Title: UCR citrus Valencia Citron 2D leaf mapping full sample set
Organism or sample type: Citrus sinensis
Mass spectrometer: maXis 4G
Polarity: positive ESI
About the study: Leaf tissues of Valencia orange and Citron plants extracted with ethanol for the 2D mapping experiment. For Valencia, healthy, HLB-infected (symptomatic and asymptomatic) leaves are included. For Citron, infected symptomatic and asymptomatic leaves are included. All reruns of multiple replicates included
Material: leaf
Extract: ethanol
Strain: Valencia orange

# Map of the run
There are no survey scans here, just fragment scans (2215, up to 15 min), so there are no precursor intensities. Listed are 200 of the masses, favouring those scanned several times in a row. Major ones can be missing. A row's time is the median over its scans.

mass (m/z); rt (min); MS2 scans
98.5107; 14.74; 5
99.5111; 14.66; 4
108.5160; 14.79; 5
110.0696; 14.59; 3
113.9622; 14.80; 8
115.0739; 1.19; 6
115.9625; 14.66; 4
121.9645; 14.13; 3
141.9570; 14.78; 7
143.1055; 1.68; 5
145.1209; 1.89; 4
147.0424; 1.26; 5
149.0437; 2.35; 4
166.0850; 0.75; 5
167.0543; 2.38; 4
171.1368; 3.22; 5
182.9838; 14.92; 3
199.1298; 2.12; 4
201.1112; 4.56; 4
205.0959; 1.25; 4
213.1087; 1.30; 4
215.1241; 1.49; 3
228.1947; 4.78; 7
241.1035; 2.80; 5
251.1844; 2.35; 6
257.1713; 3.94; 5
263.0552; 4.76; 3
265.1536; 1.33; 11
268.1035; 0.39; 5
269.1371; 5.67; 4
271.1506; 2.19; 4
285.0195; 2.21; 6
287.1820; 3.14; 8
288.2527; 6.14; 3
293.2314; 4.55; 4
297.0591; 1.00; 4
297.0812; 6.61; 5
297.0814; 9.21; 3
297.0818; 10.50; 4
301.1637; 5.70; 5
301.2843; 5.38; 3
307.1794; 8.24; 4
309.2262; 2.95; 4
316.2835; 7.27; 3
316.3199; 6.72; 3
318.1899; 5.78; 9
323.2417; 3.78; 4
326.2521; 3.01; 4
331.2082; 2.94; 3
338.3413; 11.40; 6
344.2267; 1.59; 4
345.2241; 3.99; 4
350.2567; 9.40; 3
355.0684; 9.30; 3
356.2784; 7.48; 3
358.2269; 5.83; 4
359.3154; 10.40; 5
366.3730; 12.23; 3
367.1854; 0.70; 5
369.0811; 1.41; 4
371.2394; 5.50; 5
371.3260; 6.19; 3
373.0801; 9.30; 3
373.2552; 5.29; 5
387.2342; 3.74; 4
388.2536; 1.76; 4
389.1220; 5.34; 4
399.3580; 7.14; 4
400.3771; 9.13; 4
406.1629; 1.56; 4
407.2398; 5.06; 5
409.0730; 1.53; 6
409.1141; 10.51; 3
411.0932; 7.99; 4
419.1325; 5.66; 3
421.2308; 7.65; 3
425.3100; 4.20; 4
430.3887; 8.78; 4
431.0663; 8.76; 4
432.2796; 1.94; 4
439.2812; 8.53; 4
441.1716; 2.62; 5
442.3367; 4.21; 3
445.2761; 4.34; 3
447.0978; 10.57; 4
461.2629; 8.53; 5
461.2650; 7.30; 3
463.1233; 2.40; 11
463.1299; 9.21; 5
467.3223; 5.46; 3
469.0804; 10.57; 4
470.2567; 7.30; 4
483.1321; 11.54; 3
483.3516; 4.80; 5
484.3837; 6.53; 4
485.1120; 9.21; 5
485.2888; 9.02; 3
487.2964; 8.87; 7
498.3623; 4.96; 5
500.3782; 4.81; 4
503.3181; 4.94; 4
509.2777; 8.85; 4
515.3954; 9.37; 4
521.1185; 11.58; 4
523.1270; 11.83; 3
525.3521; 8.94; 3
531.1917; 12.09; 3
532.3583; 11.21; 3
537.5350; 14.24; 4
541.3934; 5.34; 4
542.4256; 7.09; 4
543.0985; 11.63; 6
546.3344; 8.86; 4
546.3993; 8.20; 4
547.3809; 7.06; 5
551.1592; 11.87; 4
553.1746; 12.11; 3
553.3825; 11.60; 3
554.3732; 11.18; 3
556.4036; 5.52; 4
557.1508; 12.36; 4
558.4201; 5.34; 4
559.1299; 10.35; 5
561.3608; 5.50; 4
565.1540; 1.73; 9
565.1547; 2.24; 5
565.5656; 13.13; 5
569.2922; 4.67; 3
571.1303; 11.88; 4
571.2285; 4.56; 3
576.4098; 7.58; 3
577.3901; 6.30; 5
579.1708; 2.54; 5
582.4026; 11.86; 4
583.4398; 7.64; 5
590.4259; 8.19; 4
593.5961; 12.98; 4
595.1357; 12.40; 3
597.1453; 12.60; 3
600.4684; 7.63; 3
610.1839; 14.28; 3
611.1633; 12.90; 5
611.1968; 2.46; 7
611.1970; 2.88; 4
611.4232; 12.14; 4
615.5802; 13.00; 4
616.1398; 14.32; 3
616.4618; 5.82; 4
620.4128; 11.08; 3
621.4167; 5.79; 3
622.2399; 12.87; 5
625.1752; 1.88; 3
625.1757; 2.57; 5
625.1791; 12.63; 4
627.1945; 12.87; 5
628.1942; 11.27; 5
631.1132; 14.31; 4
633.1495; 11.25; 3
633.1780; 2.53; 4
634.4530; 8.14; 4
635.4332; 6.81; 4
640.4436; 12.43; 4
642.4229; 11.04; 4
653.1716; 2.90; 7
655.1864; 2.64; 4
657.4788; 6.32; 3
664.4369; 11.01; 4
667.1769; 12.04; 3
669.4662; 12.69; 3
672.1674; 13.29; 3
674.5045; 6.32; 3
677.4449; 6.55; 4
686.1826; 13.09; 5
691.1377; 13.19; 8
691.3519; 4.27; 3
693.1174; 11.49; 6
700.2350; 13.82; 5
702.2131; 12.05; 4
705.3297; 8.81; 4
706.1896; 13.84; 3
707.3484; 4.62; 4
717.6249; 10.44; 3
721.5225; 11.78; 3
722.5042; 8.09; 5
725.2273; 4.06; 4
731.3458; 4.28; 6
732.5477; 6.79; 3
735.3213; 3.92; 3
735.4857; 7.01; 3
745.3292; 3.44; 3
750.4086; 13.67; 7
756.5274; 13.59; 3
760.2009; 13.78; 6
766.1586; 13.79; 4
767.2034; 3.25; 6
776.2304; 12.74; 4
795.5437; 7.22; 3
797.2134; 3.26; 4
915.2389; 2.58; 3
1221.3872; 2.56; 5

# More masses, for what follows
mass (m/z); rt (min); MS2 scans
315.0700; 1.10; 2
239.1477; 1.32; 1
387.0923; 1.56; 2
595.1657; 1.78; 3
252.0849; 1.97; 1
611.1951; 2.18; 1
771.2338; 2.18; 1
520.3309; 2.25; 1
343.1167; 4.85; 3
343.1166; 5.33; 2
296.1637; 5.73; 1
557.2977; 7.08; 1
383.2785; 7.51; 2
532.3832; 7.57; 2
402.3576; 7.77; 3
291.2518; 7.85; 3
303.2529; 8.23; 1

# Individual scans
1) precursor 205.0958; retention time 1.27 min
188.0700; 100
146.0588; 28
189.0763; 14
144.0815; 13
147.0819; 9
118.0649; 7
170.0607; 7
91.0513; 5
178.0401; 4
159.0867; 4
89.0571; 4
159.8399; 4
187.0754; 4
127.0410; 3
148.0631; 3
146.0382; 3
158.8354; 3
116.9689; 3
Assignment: [M+H]+ of C11H12N2O2, probably Tryptophan, NC(Cc1c[nH]c2ccccc12)C(=O)O. Confidence 0.81. Class: Indoles and derivatives.
Peaks:
  188.0700 C11H10NO2+ (loss of NH3)
  170.0607 C11H8NO+ (loss of H2O + NH3)
  146.0588 C9H8NO+ (loss of C2H5NO)
  144.0815 C10H10N+ (loss of CH3NO2)
  118.0649 C8H8N+ from *c1c[nH]c2ccccc12
  91.0513 C2H7N2O2+
Chance of each structure for C11H12N2O2 [M+H]+:
  Tryptophan, NC(Cc1c[nH]c2ccccc12)C(=O)O 0.81
  something else 0.19

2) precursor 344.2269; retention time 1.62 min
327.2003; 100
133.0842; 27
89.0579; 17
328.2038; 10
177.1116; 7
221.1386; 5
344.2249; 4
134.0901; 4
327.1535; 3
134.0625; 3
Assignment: [M+NH4]+ of C14H30O8: heptaethylene glycol, OCCOCCOCCOCCOCCOCCOCCO. Confidence 0.95. Class: Organooxygen compounds.
Peaks:
  344.2249 C14H34NO8+ (precursor)
  327.2003 C14H31O8+ (loss of NH3)
  177.1116 C8H17O4+ from *CCOCCOCCOCCO
  133.0842 C6H13O3+ from *CCOCCOCCO
Chance of each structure for C14H30O8 [M+NH4]+:
  heptaethylene glycol, OCCOCCOCCOCCOCCOCCOCCO 0.95
  something else 0.05

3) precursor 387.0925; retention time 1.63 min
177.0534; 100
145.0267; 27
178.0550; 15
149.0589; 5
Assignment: [M+H]+ of C16H18O11; best candidate, uncertain: O-Feruloylgalactaric acid, COc1cc(C=CC(=O)OC(C(=O)O)C(O)C(O)C(O)C(=O)O)ccc1O. Confidence 0.50.
Peaks:
  177.0534 C10H9O3+
  149.0589 C9H9O2+
  145.0267 C9H5O2+
Chance of each structure for C16H18O11 [M+H]+:
  O-Feruloylgalactaric acid, COc1cc(C=CC(=O)OC(C(=O)O)C(O)C(O)C(O)C(=O)O)ccc1O 0.50
  something else 0.50

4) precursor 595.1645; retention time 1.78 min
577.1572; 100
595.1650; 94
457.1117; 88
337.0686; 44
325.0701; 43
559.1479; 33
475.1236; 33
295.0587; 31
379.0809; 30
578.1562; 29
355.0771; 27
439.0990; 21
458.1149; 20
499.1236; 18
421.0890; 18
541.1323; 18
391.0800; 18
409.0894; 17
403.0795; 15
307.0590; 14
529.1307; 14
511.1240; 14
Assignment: Vicenin 2, C27H30O15, [M+H]+, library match (level 2). SMILES OC1C(c2c(O)c(C3OC(CO)C(O)C(O)C3O)c(O)c3c(=O)cc(-c4ccc(O)cc4)oc23)OC(CO)C(O)C1O. (Flavonoids).
Peaks:
  595.1650 C27H31O15+ (precursor)
  577.1572 C27H29O14+ (loss of H2O)
  541.1323 C27H25O12+ (loss of 3 H2O)
  529.1307 C26H25O12+
  511.1240 C26H23O11+
  499.1236 C25H23O11+
  475.1236 C23H23O11+
  457.1117 C23H21O10+
  337.0686 C19H13O6+
  325.0701 C18H13O6+
  307.0590 C18H11O5+
  295.0587 C17H11O5+

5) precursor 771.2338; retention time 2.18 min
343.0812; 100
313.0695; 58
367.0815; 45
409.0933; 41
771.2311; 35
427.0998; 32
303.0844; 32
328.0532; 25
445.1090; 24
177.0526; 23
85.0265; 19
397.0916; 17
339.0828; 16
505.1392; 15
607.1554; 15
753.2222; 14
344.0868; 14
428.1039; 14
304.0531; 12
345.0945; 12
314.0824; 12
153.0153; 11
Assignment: [M+H]+ of C34H42O20; a weak lead is 7-O-[alpha-rhamnosyl-(1->2)-glucosyl]isoscoparin, COc1cc(-c2cc(=O)c3c(O)c(C4OC(CO)C(O)C(O)C4O)c(OC4OC(CO)C(O)C(O)C4OC4OC(C)C(O)C(O)C4O)cc3o2)ccc1O or something close to it. Confidence 0.52. Class: Flavonoids.
Peaks:
  771.2311 C34H43O20+ (precursor)
  753.2222 C34H41O19+ (loss of H2O)
  505.1392 C17H29O17+
  445.1090 C22H21O10+
  427.0998 C22H19O9+
  397.0916 C21H17O8+
  367.0815 C20H15O7+
  345.0945 C18H17O7+
  343.0812 C18H15O7+
  339.0828 C19H15O6+
  313.0695 C17H13O6+
  303.0844 C16H15O6+
  177.0526 C10H9O3+

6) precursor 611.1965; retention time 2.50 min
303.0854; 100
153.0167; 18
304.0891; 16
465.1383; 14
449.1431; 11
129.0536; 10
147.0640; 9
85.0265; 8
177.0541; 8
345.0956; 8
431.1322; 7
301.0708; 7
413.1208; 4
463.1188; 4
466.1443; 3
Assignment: [M+H]+, C28H34O15, COc1ccc(C2CC(=O)c3c(O)cc(OC4OC(COC5OC(C)C(O)C(O)C5O)C(O)C(O)C4O)cc3O2)cc1O, Hesperidin [level 2] The isomer 7-[(2-O-alpha-L-Rhamnopyranosyl-beta-D-glucopyranosyl)oxy]-4',5-dihydroxy-3'-methoxyflavanone (COc1cc(C2CC(=O)c3c(O)cc(OC4OC(CO)C(O)C(O)C4OC4OC(C)C(O)C(O)C4O)cc3O2)ccc1O) fits about as well. (Flavonoids).
Peaks:
  465.1383 C22H25O11+
  449.1431 C22H25O10+
  431.1322 C22H23O9+
  413.1208 C22H21O8+
  345.0956 C18H17O7+
  303.0854 C16H15O6+
  177.0541 C10H9O3+
  153.0167 C7H5O4+
  147.0640 C6H11O4+
  129.0536 C6H9O3+

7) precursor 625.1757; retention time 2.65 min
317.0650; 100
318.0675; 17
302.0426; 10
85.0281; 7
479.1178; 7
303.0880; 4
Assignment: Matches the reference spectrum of isorhamnetin-3-O-rutinoside. Formula C28H32O16, ion [M+H]+, structure COc1cc(-c2oc3cc(O)cc(O)c3c(=O)c2OC2OC(COC3OC(C)C(O)C(O)C3O)C(O)C(O)C2O)ccc1O. Could also be Isorhamnetin 3-O-neohesperidoside (COc1cc(-c2oc3cc(O)cc(O)c3c(=O)c2OC2OC(CO)C(O)C(O)C2OC2OC(C)C(O)C(O)C2O)ccc1O). Compound class: Phenylpropanoids and polyketides > Flavonoids.
Peaks:
  479.1178 C22H23O12+
  317.0650 C16H13O7+
  85.0281 C4H5O2+

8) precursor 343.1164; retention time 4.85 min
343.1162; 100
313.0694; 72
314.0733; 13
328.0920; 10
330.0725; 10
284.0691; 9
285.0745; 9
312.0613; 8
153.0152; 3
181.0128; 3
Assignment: [M+H]+ of C19H18O6. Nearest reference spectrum 6-Demethoxytangeretin, COc1ccc(-c2cc(=O)c3c(OC)cc(OC)c(OC)c3o2)cc1; the fit is partial, so an isomer is as likely. Compound class: Phenylpropanoids and polyketides / Flavonoids.
Peaks:
  343.1162 C19H19O6+ (precursor)
  313.0694 C17H13O6+ (loss of C2H6)
  285.0745 C16H13O5+ (loss of C3H6O)
  181.0128 C8H5O5+

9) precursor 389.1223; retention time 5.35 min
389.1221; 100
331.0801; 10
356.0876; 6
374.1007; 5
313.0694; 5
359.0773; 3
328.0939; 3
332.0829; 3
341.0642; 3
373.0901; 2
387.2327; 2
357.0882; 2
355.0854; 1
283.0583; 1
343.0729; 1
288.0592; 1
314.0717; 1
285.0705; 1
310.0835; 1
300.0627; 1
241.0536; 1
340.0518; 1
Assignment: Tentative: Artemetin (C20H20O8, [M+H]+), COc1ccc(-c2oc3cc(OC)c(OC)c(O)c3c(=O)c2OC)cc1OC, or a close isomer. Class: Flavonoids.
Peaks:
  389.1221 C20H21O8+ (precursor)
  373.0901 C19H17O8+ (loss of CH4)
  359.0773 C18H15O8+ (loss of C2H6)
  341.0642 C18H13O7+
  331.0801 C17H15O7+ (loss of C3H6O)
  313.0694 C17H13O6+ (loss of C3H8O2)
  283.0583 C16H11O5+

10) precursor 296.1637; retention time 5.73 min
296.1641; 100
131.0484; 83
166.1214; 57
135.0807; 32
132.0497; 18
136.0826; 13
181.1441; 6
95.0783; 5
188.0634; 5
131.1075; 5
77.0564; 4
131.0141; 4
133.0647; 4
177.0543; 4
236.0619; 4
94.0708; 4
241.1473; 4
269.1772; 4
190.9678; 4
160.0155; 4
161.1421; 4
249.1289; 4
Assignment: [M+H]+ of C19H21NO2, probably Herclavine, COc1ccc(CCN(C)C(=O)C=Cc2ccccc2)cc1. Confidence 0.72. Class: Cinnamic acids and derivatives.
Peaks:
  296.1641 C19H22NO2+ (precursor)
  166.1214 C10H16NO+
  135.0807 C9H11O+
  133.0647 C9H9O+
  131.1075 C7H15O2+
  131.0484 C9H7O+
Chance of each structure for C19H21NO2 [M+H]+:
  Herclavine, COc1ccc(CCN(C)C(=O)C=Cc2ccccc2)cc1 0.72
  something else 0.28

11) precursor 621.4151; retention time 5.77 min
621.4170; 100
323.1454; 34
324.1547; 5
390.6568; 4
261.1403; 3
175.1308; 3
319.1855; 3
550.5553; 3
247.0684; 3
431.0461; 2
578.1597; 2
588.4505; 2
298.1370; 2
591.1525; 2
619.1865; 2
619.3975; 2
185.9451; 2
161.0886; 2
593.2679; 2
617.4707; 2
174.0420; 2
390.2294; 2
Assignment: [M+Na]+ of C30H62O11; a weak lead is PPG (10), CC(O)COC(C)COC(C)COC(C)COC(C)COC(C)COC(C)COC(C)COC(C)COC(C)CO or something close to it. Another ion of the same compound would help confirm this. Confidence 0.58.

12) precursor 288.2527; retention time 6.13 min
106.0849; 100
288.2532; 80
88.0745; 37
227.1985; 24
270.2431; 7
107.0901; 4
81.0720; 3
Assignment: Lauryl diethanolamide, CCCCCCCCCCCC(=O)N(CCO)CCO or a close isomer (C16H33NO3, [M+H]+). Confidence 0.99. Class: Fatty Acyls.
Peaks:
  288.2532 C16H34NO3+ (precursor)
  270.2431 C16H32NO2+ (loss of H2O)
  227.1985 C14H27O2+ (loss of C2H7NO)
  106.0849 C4H12NO2+
  88.0745 C4H10NO+
Chance of each structure for C16H33NO3 [M+H]+:
  Lauryl diethanolamide, CCCCCCCCCCCC(=O)N(CCO)CCO 0.16
  something else 0.84

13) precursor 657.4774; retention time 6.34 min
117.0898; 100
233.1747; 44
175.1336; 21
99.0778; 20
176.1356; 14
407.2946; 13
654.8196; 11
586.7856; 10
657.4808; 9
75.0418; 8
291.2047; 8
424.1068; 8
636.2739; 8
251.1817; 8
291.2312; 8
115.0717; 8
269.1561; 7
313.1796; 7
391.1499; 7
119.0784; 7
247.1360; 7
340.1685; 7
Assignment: [M+H]+ of C33H68O12, probably PPG (11), CC(O)COC(C)COC(C)COC(C)COC(C)COC(C)COC(C)COC(C)COC(C)COC(C)COC(C)CO. Confidence 0.83. Class: Organooxygen compounds.
Peaks:
  657.4808 C33H69O12+ (precursor)
  313.1796 C20H25O3+
  291.2312 C19H31O2+
  233.1747 C12H25O4+
  175.1336 C9H19O3+
  117.0898 C6H13O2+
Chance of each structure for C33H68O12 [M+H]+:
  PPG (11), CC(O)COC(C)COC(C)COC(C)COC(C)COC(C)COC(C)COC(C)COC(C)COC(C)COC(C)CO 0.83
  something else 0.17

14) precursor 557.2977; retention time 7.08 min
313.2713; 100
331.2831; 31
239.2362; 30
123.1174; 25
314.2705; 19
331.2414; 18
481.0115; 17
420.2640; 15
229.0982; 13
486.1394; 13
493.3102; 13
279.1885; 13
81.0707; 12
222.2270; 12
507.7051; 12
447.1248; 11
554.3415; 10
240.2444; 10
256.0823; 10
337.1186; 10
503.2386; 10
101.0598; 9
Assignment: A weak lead: SQMG 16:0, C25H48O11S, [M+H]+. Confidence 0.58.
Peaks:
  331.2831 C19H39O4+
  313.2713 C19H37O3+
  239.2362 C16H31O+
  123.1174 C9H15+
  101.0598 C5H9O2+
  81.0707 C6H9+

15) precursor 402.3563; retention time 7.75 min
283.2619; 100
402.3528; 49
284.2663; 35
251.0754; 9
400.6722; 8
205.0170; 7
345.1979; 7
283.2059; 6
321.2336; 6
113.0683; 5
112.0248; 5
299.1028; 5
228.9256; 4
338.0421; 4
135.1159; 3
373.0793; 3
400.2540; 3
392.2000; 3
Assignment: [M]+ of C23H48NO4; a weak lead is 2-hexadecanoyloxyethyl-bis(2-hydroxyethyl)-methylazanium, CCCCCCCCCCCCCCCC(=O)OCC[N+](C)(CCO)CCO or something close to it. A better scan would help confirm this. Confidence 0.64.
Peaks:
  402.3528 C23H48NO4+ (precursor)
  283.2619 C18H35O2+

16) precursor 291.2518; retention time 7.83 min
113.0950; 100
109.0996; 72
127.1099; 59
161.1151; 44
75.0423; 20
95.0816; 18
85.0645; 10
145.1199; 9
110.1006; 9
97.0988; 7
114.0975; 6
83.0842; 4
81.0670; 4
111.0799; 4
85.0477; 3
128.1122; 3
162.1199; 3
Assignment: [M+H]+ of C16H34O4; a weak lead is Luperox 101, CC(C)(C)OOC(C)(C)CCC(C)(C)OOC(C)(C)C or something close to it. A better scan would help confirm this. Confidence 0.70.
Peaks:
  113.0950 C7H13O+
  109.0996 C8H13+
  85.0645 C5H9O+
Chance of each structure for C16H34O4 [M+H]+:
  Luperox 101, CC(C)(C)OOC(C)(C)CCC(C)(C)OOC(C)(C)C 0.29
  something else 0.71

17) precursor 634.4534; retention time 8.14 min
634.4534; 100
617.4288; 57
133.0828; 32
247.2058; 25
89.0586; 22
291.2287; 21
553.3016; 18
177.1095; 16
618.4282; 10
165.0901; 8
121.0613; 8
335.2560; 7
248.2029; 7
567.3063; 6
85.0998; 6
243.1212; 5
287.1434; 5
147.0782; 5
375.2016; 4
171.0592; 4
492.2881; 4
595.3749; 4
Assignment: Nonoxynol-9, CCCCCCCCCc1ccc(OCCOCCOCCOCCOCCOCCOCCOCCOCCO)cc1 or a close isomer (C33H60O10, [M+NH4]+). Confidence 0.91.
Peaks:
  634.4534 C33H64NO10+ (precursor)
  617.4288 C33H61O10+ (loss of NH3)
  375.2016 C18H31O8+
  335.2560 C21H35O3+
  291.2287 C19H31O2+
  287.1434 C21H19O+
  247.2058 C17H27O+
  243.1212 C12H19O5+
  165.0901 C10H13O2+
  89.0586 C4H9O2+
  85.0998 C6H13+
Chance of each structure for C33H60O10 [M+NH4]+:
  Nonoxynol-9, CCCCCCCCCc1ccc(OCCOCCOCCOCCOCCOCCOCCOCCOCCO)cc1 0.41
  CCCCCCC(C)(C)c1ccc(OCCOCCOCCOCCOCCOCCOCCOCCOCCO)cc1 0.08
  CCC(C)CC(C)(CC)c1ccc(OCCOCCOCCOCCOCCOCCOCCOCCOCCO)cc1 0.04
  something else 0.47

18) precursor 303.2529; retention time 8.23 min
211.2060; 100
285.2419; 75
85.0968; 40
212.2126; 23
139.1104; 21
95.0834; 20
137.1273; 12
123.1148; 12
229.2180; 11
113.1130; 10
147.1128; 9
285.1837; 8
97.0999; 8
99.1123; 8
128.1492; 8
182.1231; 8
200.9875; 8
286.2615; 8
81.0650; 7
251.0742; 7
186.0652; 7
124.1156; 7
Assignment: Probably MG 14:0, C17H34O4, as [M+H]+. Confidence 0.89.
Peaks:
  285.2419 C17H33O3+ (loss of H2O)
  211.2060 C14H27O+ (loss of C3H8O3)
  139.1104 C9H15O+
  97.0999 C7H13+

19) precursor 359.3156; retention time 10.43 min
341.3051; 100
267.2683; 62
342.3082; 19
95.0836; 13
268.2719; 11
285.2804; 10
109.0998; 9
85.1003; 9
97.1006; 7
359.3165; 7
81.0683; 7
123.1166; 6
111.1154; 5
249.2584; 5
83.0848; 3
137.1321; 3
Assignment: Tentative: MG 18:0 (C21H42O4, [M+H]+). Compound class: monoacylglycerol.
Peaks:
  359.3165 C21H43O4+ (precursor)
  341.3051 C21H41O3+ (loss of H2O)
  285.2804 C18H37O2+ (loss of C3H6O2)
  267.2683 C18H35O+ (loss of C3H8O3)
  249.2584 C18H33+
  137.1321 C10H17+
  123.1166 C9H15+
  111.1154 C8H15+
  109.0998 C8H13+
  97.1006 C7H13+
  85.1003 C6H13+
  83.0848 C6H11+
  81.0683 C6H9+

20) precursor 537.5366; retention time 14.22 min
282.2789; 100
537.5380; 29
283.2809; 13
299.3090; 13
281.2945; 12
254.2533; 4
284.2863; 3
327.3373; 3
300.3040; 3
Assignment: [M+H]+ of C34H68N2O2; probably N-[2-(hexadecanoylamino)ethyl]hexadecanamide, CCCCCCCCCCCCCCCC(=O)NCCNC(=O)CCCCCCCCCCCCCCC or a near isomer. Confidence 0.70. Class: Fatty Acyls.
Peaks:
  537.5380 C34H69N2O2+ (precursor)
  282.2789 C18H36NO+
  281.2945 C18H37N2+

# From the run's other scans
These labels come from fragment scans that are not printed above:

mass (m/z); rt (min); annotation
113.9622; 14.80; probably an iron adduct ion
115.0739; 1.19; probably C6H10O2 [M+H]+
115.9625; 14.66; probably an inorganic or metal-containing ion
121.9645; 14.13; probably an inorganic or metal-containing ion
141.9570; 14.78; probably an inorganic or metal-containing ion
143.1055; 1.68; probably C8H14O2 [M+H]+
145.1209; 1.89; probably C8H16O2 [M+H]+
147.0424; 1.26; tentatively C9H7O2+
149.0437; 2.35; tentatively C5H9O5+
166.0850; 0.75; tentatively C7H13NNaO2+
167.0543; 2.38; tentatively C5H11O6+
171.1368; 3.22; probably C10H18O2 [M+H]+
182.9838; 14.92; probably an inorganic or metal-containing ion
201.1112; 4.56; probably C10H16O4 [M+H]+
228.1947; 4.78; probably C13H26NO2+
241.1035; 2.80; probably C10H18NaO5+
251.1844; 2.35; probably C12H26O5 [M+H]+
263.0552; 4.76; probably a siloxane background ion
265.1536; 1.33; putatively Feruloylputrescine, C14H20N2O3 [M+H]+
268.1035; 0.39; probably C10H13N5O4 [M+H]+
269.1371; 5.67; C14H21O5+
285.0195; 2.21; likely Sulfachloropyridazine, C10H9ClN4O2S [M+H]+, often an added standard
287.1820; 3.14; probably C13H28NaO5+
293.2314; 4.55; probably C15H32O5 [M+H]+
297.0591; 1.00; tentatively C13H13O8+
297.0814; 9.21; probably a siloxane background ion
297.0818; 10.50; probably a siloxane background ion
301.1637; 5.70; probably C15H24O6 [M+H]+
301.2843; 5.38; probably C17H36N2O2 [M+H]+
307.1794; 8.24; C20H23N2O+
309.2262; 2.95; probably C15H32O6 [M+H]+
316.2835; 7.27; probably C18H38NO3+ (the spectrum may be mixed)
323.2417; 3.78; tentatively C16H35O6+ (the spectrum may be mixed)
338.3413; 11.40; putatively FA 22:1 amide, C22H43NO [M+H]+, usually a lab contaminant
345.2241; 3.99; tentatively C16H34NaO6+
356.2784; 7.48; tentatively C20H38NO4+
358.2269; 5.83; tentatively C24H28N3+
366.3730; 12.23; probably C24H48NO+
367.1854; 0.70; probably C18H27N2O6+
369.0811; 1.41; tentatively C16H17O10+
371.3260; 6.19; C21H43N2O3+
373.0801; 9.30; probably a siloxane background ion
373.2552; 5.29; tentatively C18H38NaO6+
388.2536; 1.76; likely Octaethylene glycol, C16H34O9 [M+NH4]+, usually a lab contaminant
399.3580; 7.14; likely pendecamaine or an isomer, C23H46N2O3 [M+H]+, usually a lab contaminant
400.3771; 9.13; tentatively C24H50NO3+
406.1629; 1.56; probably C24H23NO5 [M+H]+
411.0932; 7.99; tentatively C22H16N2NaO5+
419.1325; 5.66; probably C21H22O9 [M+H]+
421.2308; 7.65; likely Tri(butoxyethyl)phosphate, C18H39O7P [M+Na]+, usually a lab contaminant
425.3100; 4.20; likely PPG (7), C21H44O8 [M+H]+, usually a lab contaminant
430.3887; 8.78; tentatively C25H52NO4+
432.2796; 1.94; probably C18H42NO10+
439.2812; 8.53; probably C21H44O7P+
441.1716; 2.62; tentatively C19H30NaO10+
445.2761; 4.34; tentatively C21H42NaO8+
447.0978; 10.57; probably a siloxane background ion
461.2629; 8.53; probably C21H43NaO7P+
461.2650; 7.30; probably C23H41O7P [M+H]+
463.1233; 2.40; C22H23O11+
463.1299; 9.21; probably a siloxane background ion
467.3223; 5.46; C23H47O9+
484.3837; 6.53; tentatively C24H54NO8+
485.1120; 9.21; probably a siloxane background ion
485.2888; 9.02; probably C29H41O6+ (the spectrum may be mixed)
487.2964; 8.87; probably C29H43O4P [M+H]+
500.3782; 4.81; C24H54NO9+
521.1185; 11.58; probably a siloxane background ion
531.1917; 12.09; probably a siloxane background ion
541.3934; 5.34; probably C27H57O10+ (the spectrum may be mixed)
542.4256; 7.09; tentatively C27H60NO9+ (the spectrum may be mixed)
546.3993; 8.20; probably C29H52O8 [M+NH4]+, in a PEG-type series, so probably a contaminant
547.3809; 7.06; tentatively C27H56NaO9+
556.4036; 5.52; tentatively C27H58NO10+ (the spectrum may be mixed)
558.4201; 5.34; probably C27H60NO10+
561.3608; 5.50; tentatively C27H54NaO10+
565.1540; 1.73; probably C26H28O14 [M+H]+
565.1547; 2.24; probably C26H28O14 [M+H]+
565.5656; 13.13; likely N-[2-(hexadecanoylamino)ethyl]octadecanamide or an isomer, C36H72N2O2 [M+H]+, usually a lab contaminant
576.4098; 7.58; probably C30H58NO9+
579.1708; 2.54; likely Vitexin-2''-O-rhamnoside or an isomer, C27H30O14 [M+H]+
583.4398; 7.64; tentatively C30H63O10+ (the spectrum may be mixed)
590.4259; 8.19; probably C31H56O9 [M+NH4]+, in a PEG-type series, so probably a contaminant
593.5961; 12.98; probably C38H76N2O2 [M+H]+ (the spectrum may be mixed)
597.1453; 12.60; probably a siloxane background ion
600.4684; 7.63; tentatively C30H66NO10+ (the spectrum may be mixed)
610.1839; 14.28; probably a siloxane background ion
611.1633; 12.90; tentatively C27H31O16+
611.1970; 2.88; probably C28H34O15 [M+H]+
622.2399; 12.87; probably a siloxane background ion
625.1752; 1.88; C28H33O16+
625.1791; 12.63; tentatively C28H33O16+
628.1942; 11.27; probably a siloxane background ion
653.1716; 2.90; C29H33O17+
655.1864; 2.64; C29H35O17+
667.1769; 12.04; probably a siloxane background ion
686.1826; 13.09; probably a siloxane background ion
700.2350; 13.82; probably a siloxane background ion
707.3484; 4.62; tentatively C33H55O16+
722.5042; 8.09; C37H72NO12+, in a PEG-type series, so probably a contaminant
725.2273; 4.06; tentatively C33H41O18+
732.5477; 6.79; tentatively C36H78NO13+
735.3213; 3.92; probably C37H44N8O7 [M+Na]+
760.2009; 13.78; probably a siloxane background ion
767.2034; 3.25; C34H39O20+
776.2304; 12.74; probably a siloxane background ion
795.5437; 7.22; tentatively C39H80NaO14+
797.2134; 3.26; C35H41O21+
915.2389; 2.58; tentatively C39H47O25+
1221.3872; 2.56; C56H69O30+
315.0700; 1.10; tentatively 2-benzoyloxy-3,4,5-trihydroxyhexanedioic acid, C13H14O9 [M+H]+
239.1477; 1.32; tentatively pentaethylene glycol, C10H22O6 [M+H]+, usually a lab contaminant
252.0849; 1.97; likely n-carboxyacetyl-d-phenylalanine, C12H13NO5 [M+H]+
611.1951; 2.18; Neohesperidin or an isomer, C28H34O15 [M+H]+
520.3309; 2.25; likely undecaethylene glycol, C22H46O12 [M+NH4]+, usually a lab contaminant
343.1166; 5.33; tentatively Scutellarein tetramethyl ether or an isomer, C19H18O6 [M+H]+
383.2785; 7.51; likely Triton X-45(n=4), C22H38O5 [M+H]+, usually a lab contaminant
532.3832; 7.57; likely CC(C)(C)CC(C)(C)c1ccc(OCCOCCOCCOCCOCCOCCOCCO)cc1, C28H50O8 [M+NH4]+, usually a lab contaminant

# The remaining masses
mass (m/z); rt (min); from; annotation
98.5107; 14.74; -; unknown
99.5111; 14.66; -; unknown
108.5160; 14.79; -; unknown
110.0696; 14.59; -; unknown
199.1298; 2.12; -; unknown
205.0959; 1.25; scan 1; likely Tryptophan, C11H12N2O2 [M+H]+
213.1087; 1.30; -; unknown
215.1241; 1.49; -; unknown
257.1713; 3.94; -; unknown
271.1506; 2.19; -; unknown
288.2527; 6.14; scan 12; Lauryl diethanolamide or an isomer, C16H33NO3 [M+H]+, usually a lab contaminant
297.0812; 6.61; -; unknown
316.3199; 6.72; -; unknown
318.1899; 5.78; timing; probably [M+NH4]+ of the molecule that gives 301.1637 (C15H24O6)
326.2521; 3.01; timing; probably [M+NH4]+ of the molecule that gives 309.2262 (C15H32O6)
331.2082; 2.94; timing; probably [M+Na]+ of the molecule that gives 309.2262 (C15H32O6)
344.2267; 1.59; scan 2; heptaethylene glycol, C14H30O8 [M+NH4]+, usually a lab contaminant
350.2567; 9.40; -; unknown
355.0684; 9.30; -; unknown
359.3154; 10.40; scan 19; tentatively MG 18:0 or an isomer, C21H42O4 [M+H]+
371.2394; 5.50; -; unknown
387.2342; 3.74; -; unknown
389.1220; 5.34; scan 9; tentatively Artemetin or an isomer, C20H20O8 [M+H]+
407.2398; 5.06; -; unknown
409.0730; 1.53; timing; probably [M+Na]+ of the molecule that gives 387.0923 (tentatively O-Feruloylgalactaric acid)
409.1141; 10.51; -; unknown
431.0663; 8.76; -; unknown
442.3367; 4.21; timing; probably [M+NH4]+ of the molecule that gives 425.3100 (likely PPG (7)), usually a lab contaminant
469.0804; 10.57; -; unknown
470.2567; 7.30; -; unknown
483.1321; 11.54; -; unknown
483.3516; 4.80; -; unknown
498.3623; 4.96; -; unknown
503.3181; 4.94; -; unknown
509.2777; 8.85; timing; probably [M+Na]+ of the molecule that gives 487.2964 (C29H43O4P)
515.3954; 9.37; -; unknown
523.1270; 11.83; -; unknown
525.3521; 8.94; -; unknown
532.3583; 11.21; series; likely an ethoxylated polymer, one of a series with steps of C2H4O
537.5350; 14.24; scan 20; likely N-[2-(hexadecanoylamino)ethyl]hexadecanamide or an isomer, C34H68N2O2 [M+H]+, usually a lab contaminant
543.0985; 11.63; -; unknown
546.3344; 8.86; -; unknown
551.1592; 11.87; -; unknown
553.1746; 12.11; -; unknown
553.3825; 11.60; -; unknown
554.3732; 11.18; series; likely an ethoxylated polymer, one of a series with steps of C2H4O
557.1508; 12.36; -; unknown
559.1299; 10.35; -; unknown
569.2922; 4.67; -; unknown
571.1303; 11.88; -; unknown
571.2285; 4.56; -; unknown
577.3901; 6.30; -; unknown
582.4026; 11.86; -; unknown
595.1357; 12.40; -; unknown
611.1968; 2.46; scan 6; putatively Hesperidin or an isomer, C28H34O15 [M+H]+
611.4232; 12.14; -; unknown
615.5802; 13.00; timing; probably [M+Na]+ of the molecule that gives 593.5961 (C38H76N2O2)
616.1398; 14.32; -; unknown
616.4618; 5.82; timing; probably [M+NH4]+ of the molecule that gives 621.4167 (tentatively PPG (10) or an isomer), usually a lab contaminant
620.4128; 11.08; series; likely an ethoxylated polymer, one of a series with steps of C2H4O
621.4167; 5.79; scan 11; tentatively PPG (10) or an isomer, C30H62O11 [M+Na]+, usually a lab contaminant
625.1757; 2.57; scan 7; putatively isorhamnetin-3-O-rutinoside or an isomer, C28H32O16 [M+H]+
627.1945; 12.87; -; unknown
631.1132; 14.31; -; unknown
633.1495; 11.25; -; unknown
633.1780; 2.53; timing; probably [M+Na]+ of the molecule that gives 611.1968 (putatively Hesperidin or an isomer)
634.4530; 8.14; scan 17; Nonoxynol-9 or an isomer, C33H60O10 [M+NH4]+, usually a lab contaminant
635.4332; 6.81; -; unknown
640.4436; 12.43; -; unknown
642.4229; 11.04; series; likely an ethoxylated polymer, one of a series with steps of C2H4O
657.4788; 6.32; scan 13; likely PPG (11), C33H68O12 [M+H]+, usually a lab contaminant
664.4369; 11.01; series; likely an ethoxylated polymer, one of a series with steps of C2H4O
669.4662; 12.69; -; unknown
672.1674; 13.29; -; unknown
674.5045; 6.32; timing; probably [M+NH4]+ of the molecule that gives 657.4788 (likely PPG (11)), usually a lab contaminant
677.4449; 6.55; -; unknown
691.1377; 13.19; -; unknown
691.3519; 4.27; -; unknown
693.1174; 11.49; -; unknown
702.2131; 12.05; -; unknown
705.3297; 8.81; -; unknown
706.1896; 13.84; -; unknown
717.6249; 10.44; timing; probably [2M+H]+ of the molecule that gives 359.3154 (tentatively MG 18:0 or an isomer)
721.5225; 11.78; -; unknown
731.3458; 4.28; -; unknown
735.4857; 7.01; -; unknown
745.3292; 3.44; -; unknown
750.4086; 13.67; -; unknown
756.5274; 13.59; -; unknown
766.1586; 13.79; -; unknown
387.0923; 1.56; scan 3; tentatively O-Feruloylgalactaric acid, C16H18O11 [M+H]+
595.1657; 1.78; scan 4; putatively Vicenin 2, C27H30O15 [M+H]+
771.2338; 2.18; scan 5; tentatively 7-O-[alpha-rhamnosyl-(1->2)-glucosyl]isoscoparin or an isomer, C34H42O20 [M+H]+
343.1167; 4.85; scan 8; tentatively 6-Demethoxytangeretin or an isomer, C19H18O6 [M+H]+
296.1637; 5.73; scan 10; likely Herclavine, C19H21NO2 [M+H]+
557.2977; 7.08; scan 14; tentatively SQMG 16:0, C25H48O11S [M+H]+
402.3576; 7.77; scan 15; tentatively 2-hexadecanoyloxyethyl-bis(2-hydroxyethyl)-methylazanium or an isomer, C23H48NO4 [M]+, usually a lab contaminant
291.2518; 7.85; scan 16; tentatively Luperox 101 or an isomer, C16H34O4 [M+H]+, usually a lab contaminant
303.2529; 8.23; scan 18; likely MG 14:0, C17H34O4 [M+H]+

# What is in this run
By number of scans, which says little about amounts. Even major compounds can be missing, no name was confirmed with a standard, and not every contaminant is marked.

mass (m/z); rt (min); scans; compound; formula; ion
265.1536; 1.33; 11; putatively Feruloylputrescine; C14H20N2O3; [M+H]+
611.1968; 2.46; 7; putatively Hesperidin or an isomer; C28H34O15; [M+H]+
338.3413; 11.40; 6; putatively FA 22:1 amide, usually a lab contaminant; C22H43NO; [M+H]+
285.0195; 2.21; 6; likely Sulfachloropyridazine, often an added standard; C10H9ClN4O2S; [M+H]+
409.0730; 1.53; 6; tentatively O-Feruloylgalactaric acid; C16H18O11; probably [M+Na]+
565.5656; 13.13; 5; likely N-[2-(hexadecanoylamino)ethyl]octadecanamide or an isomer, usually a lab contaminant; C36H72N2O2; [M+H]+
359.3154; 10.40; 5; tentatively MG 18:0 or an isomer; C21H42O4; [M+H]+
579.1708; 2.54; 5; likely Vitexin-2''-O-rhamnoside or an isomer; C27H30O14; [M+H]+
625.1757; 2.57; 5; putatively isorhamnetin-3-O-rutinoside or an isomer; C28H32O16; [M+H]+
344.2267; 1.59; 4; heptaethylene glycol, usually a lab contaminant; C14H30O8; [M+NH4]+
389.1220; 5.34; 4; tentatively Artemetin or an isomer; C20H20O8; [M+H]+
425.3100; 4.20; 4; likely PPG (7), usually a lab contaminant; C21H44O8; [M+H]+
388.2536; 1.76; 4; likely Octaethylene glycol, usually a lab contaminant; C16H34O9; [M+NH4]+
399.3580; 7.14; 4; likely pendecamaine or an isomer, usually a lab contaminant; C23H46N2O3; [M+H]+
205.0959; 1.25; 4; likely Tryptophan; C11H12N2O2; [M+H]+
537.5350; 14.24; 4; likely N-[2-(hexadecanoylamino)ethyl]hexadecanamide or an isomer, usually a lab contaminant; C34H68N2O2; [M+H]+
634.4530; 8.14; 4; Nonoxynol-9 or an isomer, usually a lab contaminant; C33H60O10; [M+NH4]+
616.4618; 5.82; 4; tentatively PPG (10) or an isomer, usually a lab contaminant; C30H62O11; probably [M+NH4]+
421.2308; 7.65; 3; likely Tri(butoxyethyl)phosphate, usually a lab contaminant; C18H39O7P; [M+Na]+
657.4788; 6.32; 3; likely PPG (11), usually a lab contaminant; C33H68O12; [M+H]+
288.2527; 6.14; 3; Lauryl diethanolamide or an isomer, usually a lab contaminant; C16H33NO3; [M+H]+
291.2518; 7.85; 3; tentatively Luperox 101 or an isomer, usually a lab contaminant; C16H34O4; [M+H]+
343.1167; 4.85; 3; tentatively 6-Demethoxytangeretin or an isomer; C19H18O6; [M+H]+
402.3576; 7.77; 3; tentatively 2-hexadecanoyloxyethyl-bis(2-hydroxyethyl)-methylazanium or an isomer, usually a lab contaminant; C23H48NO4; [M]+
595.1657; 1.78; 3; putatively Vicenin 2; C27H30O15; [M+H]+
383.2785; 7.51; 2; likely Triton X-45(n=4), usually a lab contaminant; C22H38O5; [M+H]+
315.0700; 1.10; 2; tentatively 2-benzoyloxy-3,4,5-trihydroxyhexanedioic acid; C13H14O9; [M+H]+
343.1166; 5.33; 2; tentatively Scutellarein tetramethyl ether or an isomer; C19H18O6; [M+H]+
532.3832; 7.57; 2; likely CC(C)(C)CC(C)(C)c1ccc(OCCOCCOCCOCCOCCOCCOCCO)cc1, usually a lab contaminant; C28H50O8; [M+NH4]+
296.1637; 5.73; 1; likely Herclavine; C19H21NO2; [M+H]+
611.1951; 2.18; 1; Neohesperidin or an isomer; C28H34O15; [M+H]+
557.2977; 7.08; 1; tentatively SQMG 16:0; C25H48O11S; [M+H]+
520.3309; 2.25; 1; likely undecaethylene glycol, usually a lab contaminant; C22H46O12; [M+NH4]+
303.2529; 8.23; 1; likely MG 14:0; C17H34O4; [M+H]+
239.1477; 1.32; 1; tentatively pentaethylene glycol, usually a lab contaminant; C10H22O6; [M+H]+
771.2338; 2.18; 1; tentatively 7-O-[alpha-rhamnosyl-(1->2)-glucosyl]isoscoparin or an isomer; C34H42O20; [M+H]+
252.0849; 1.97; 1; likely n-carboxyacetyl-d-phenylalanine; C12H13NO5; [M+H]+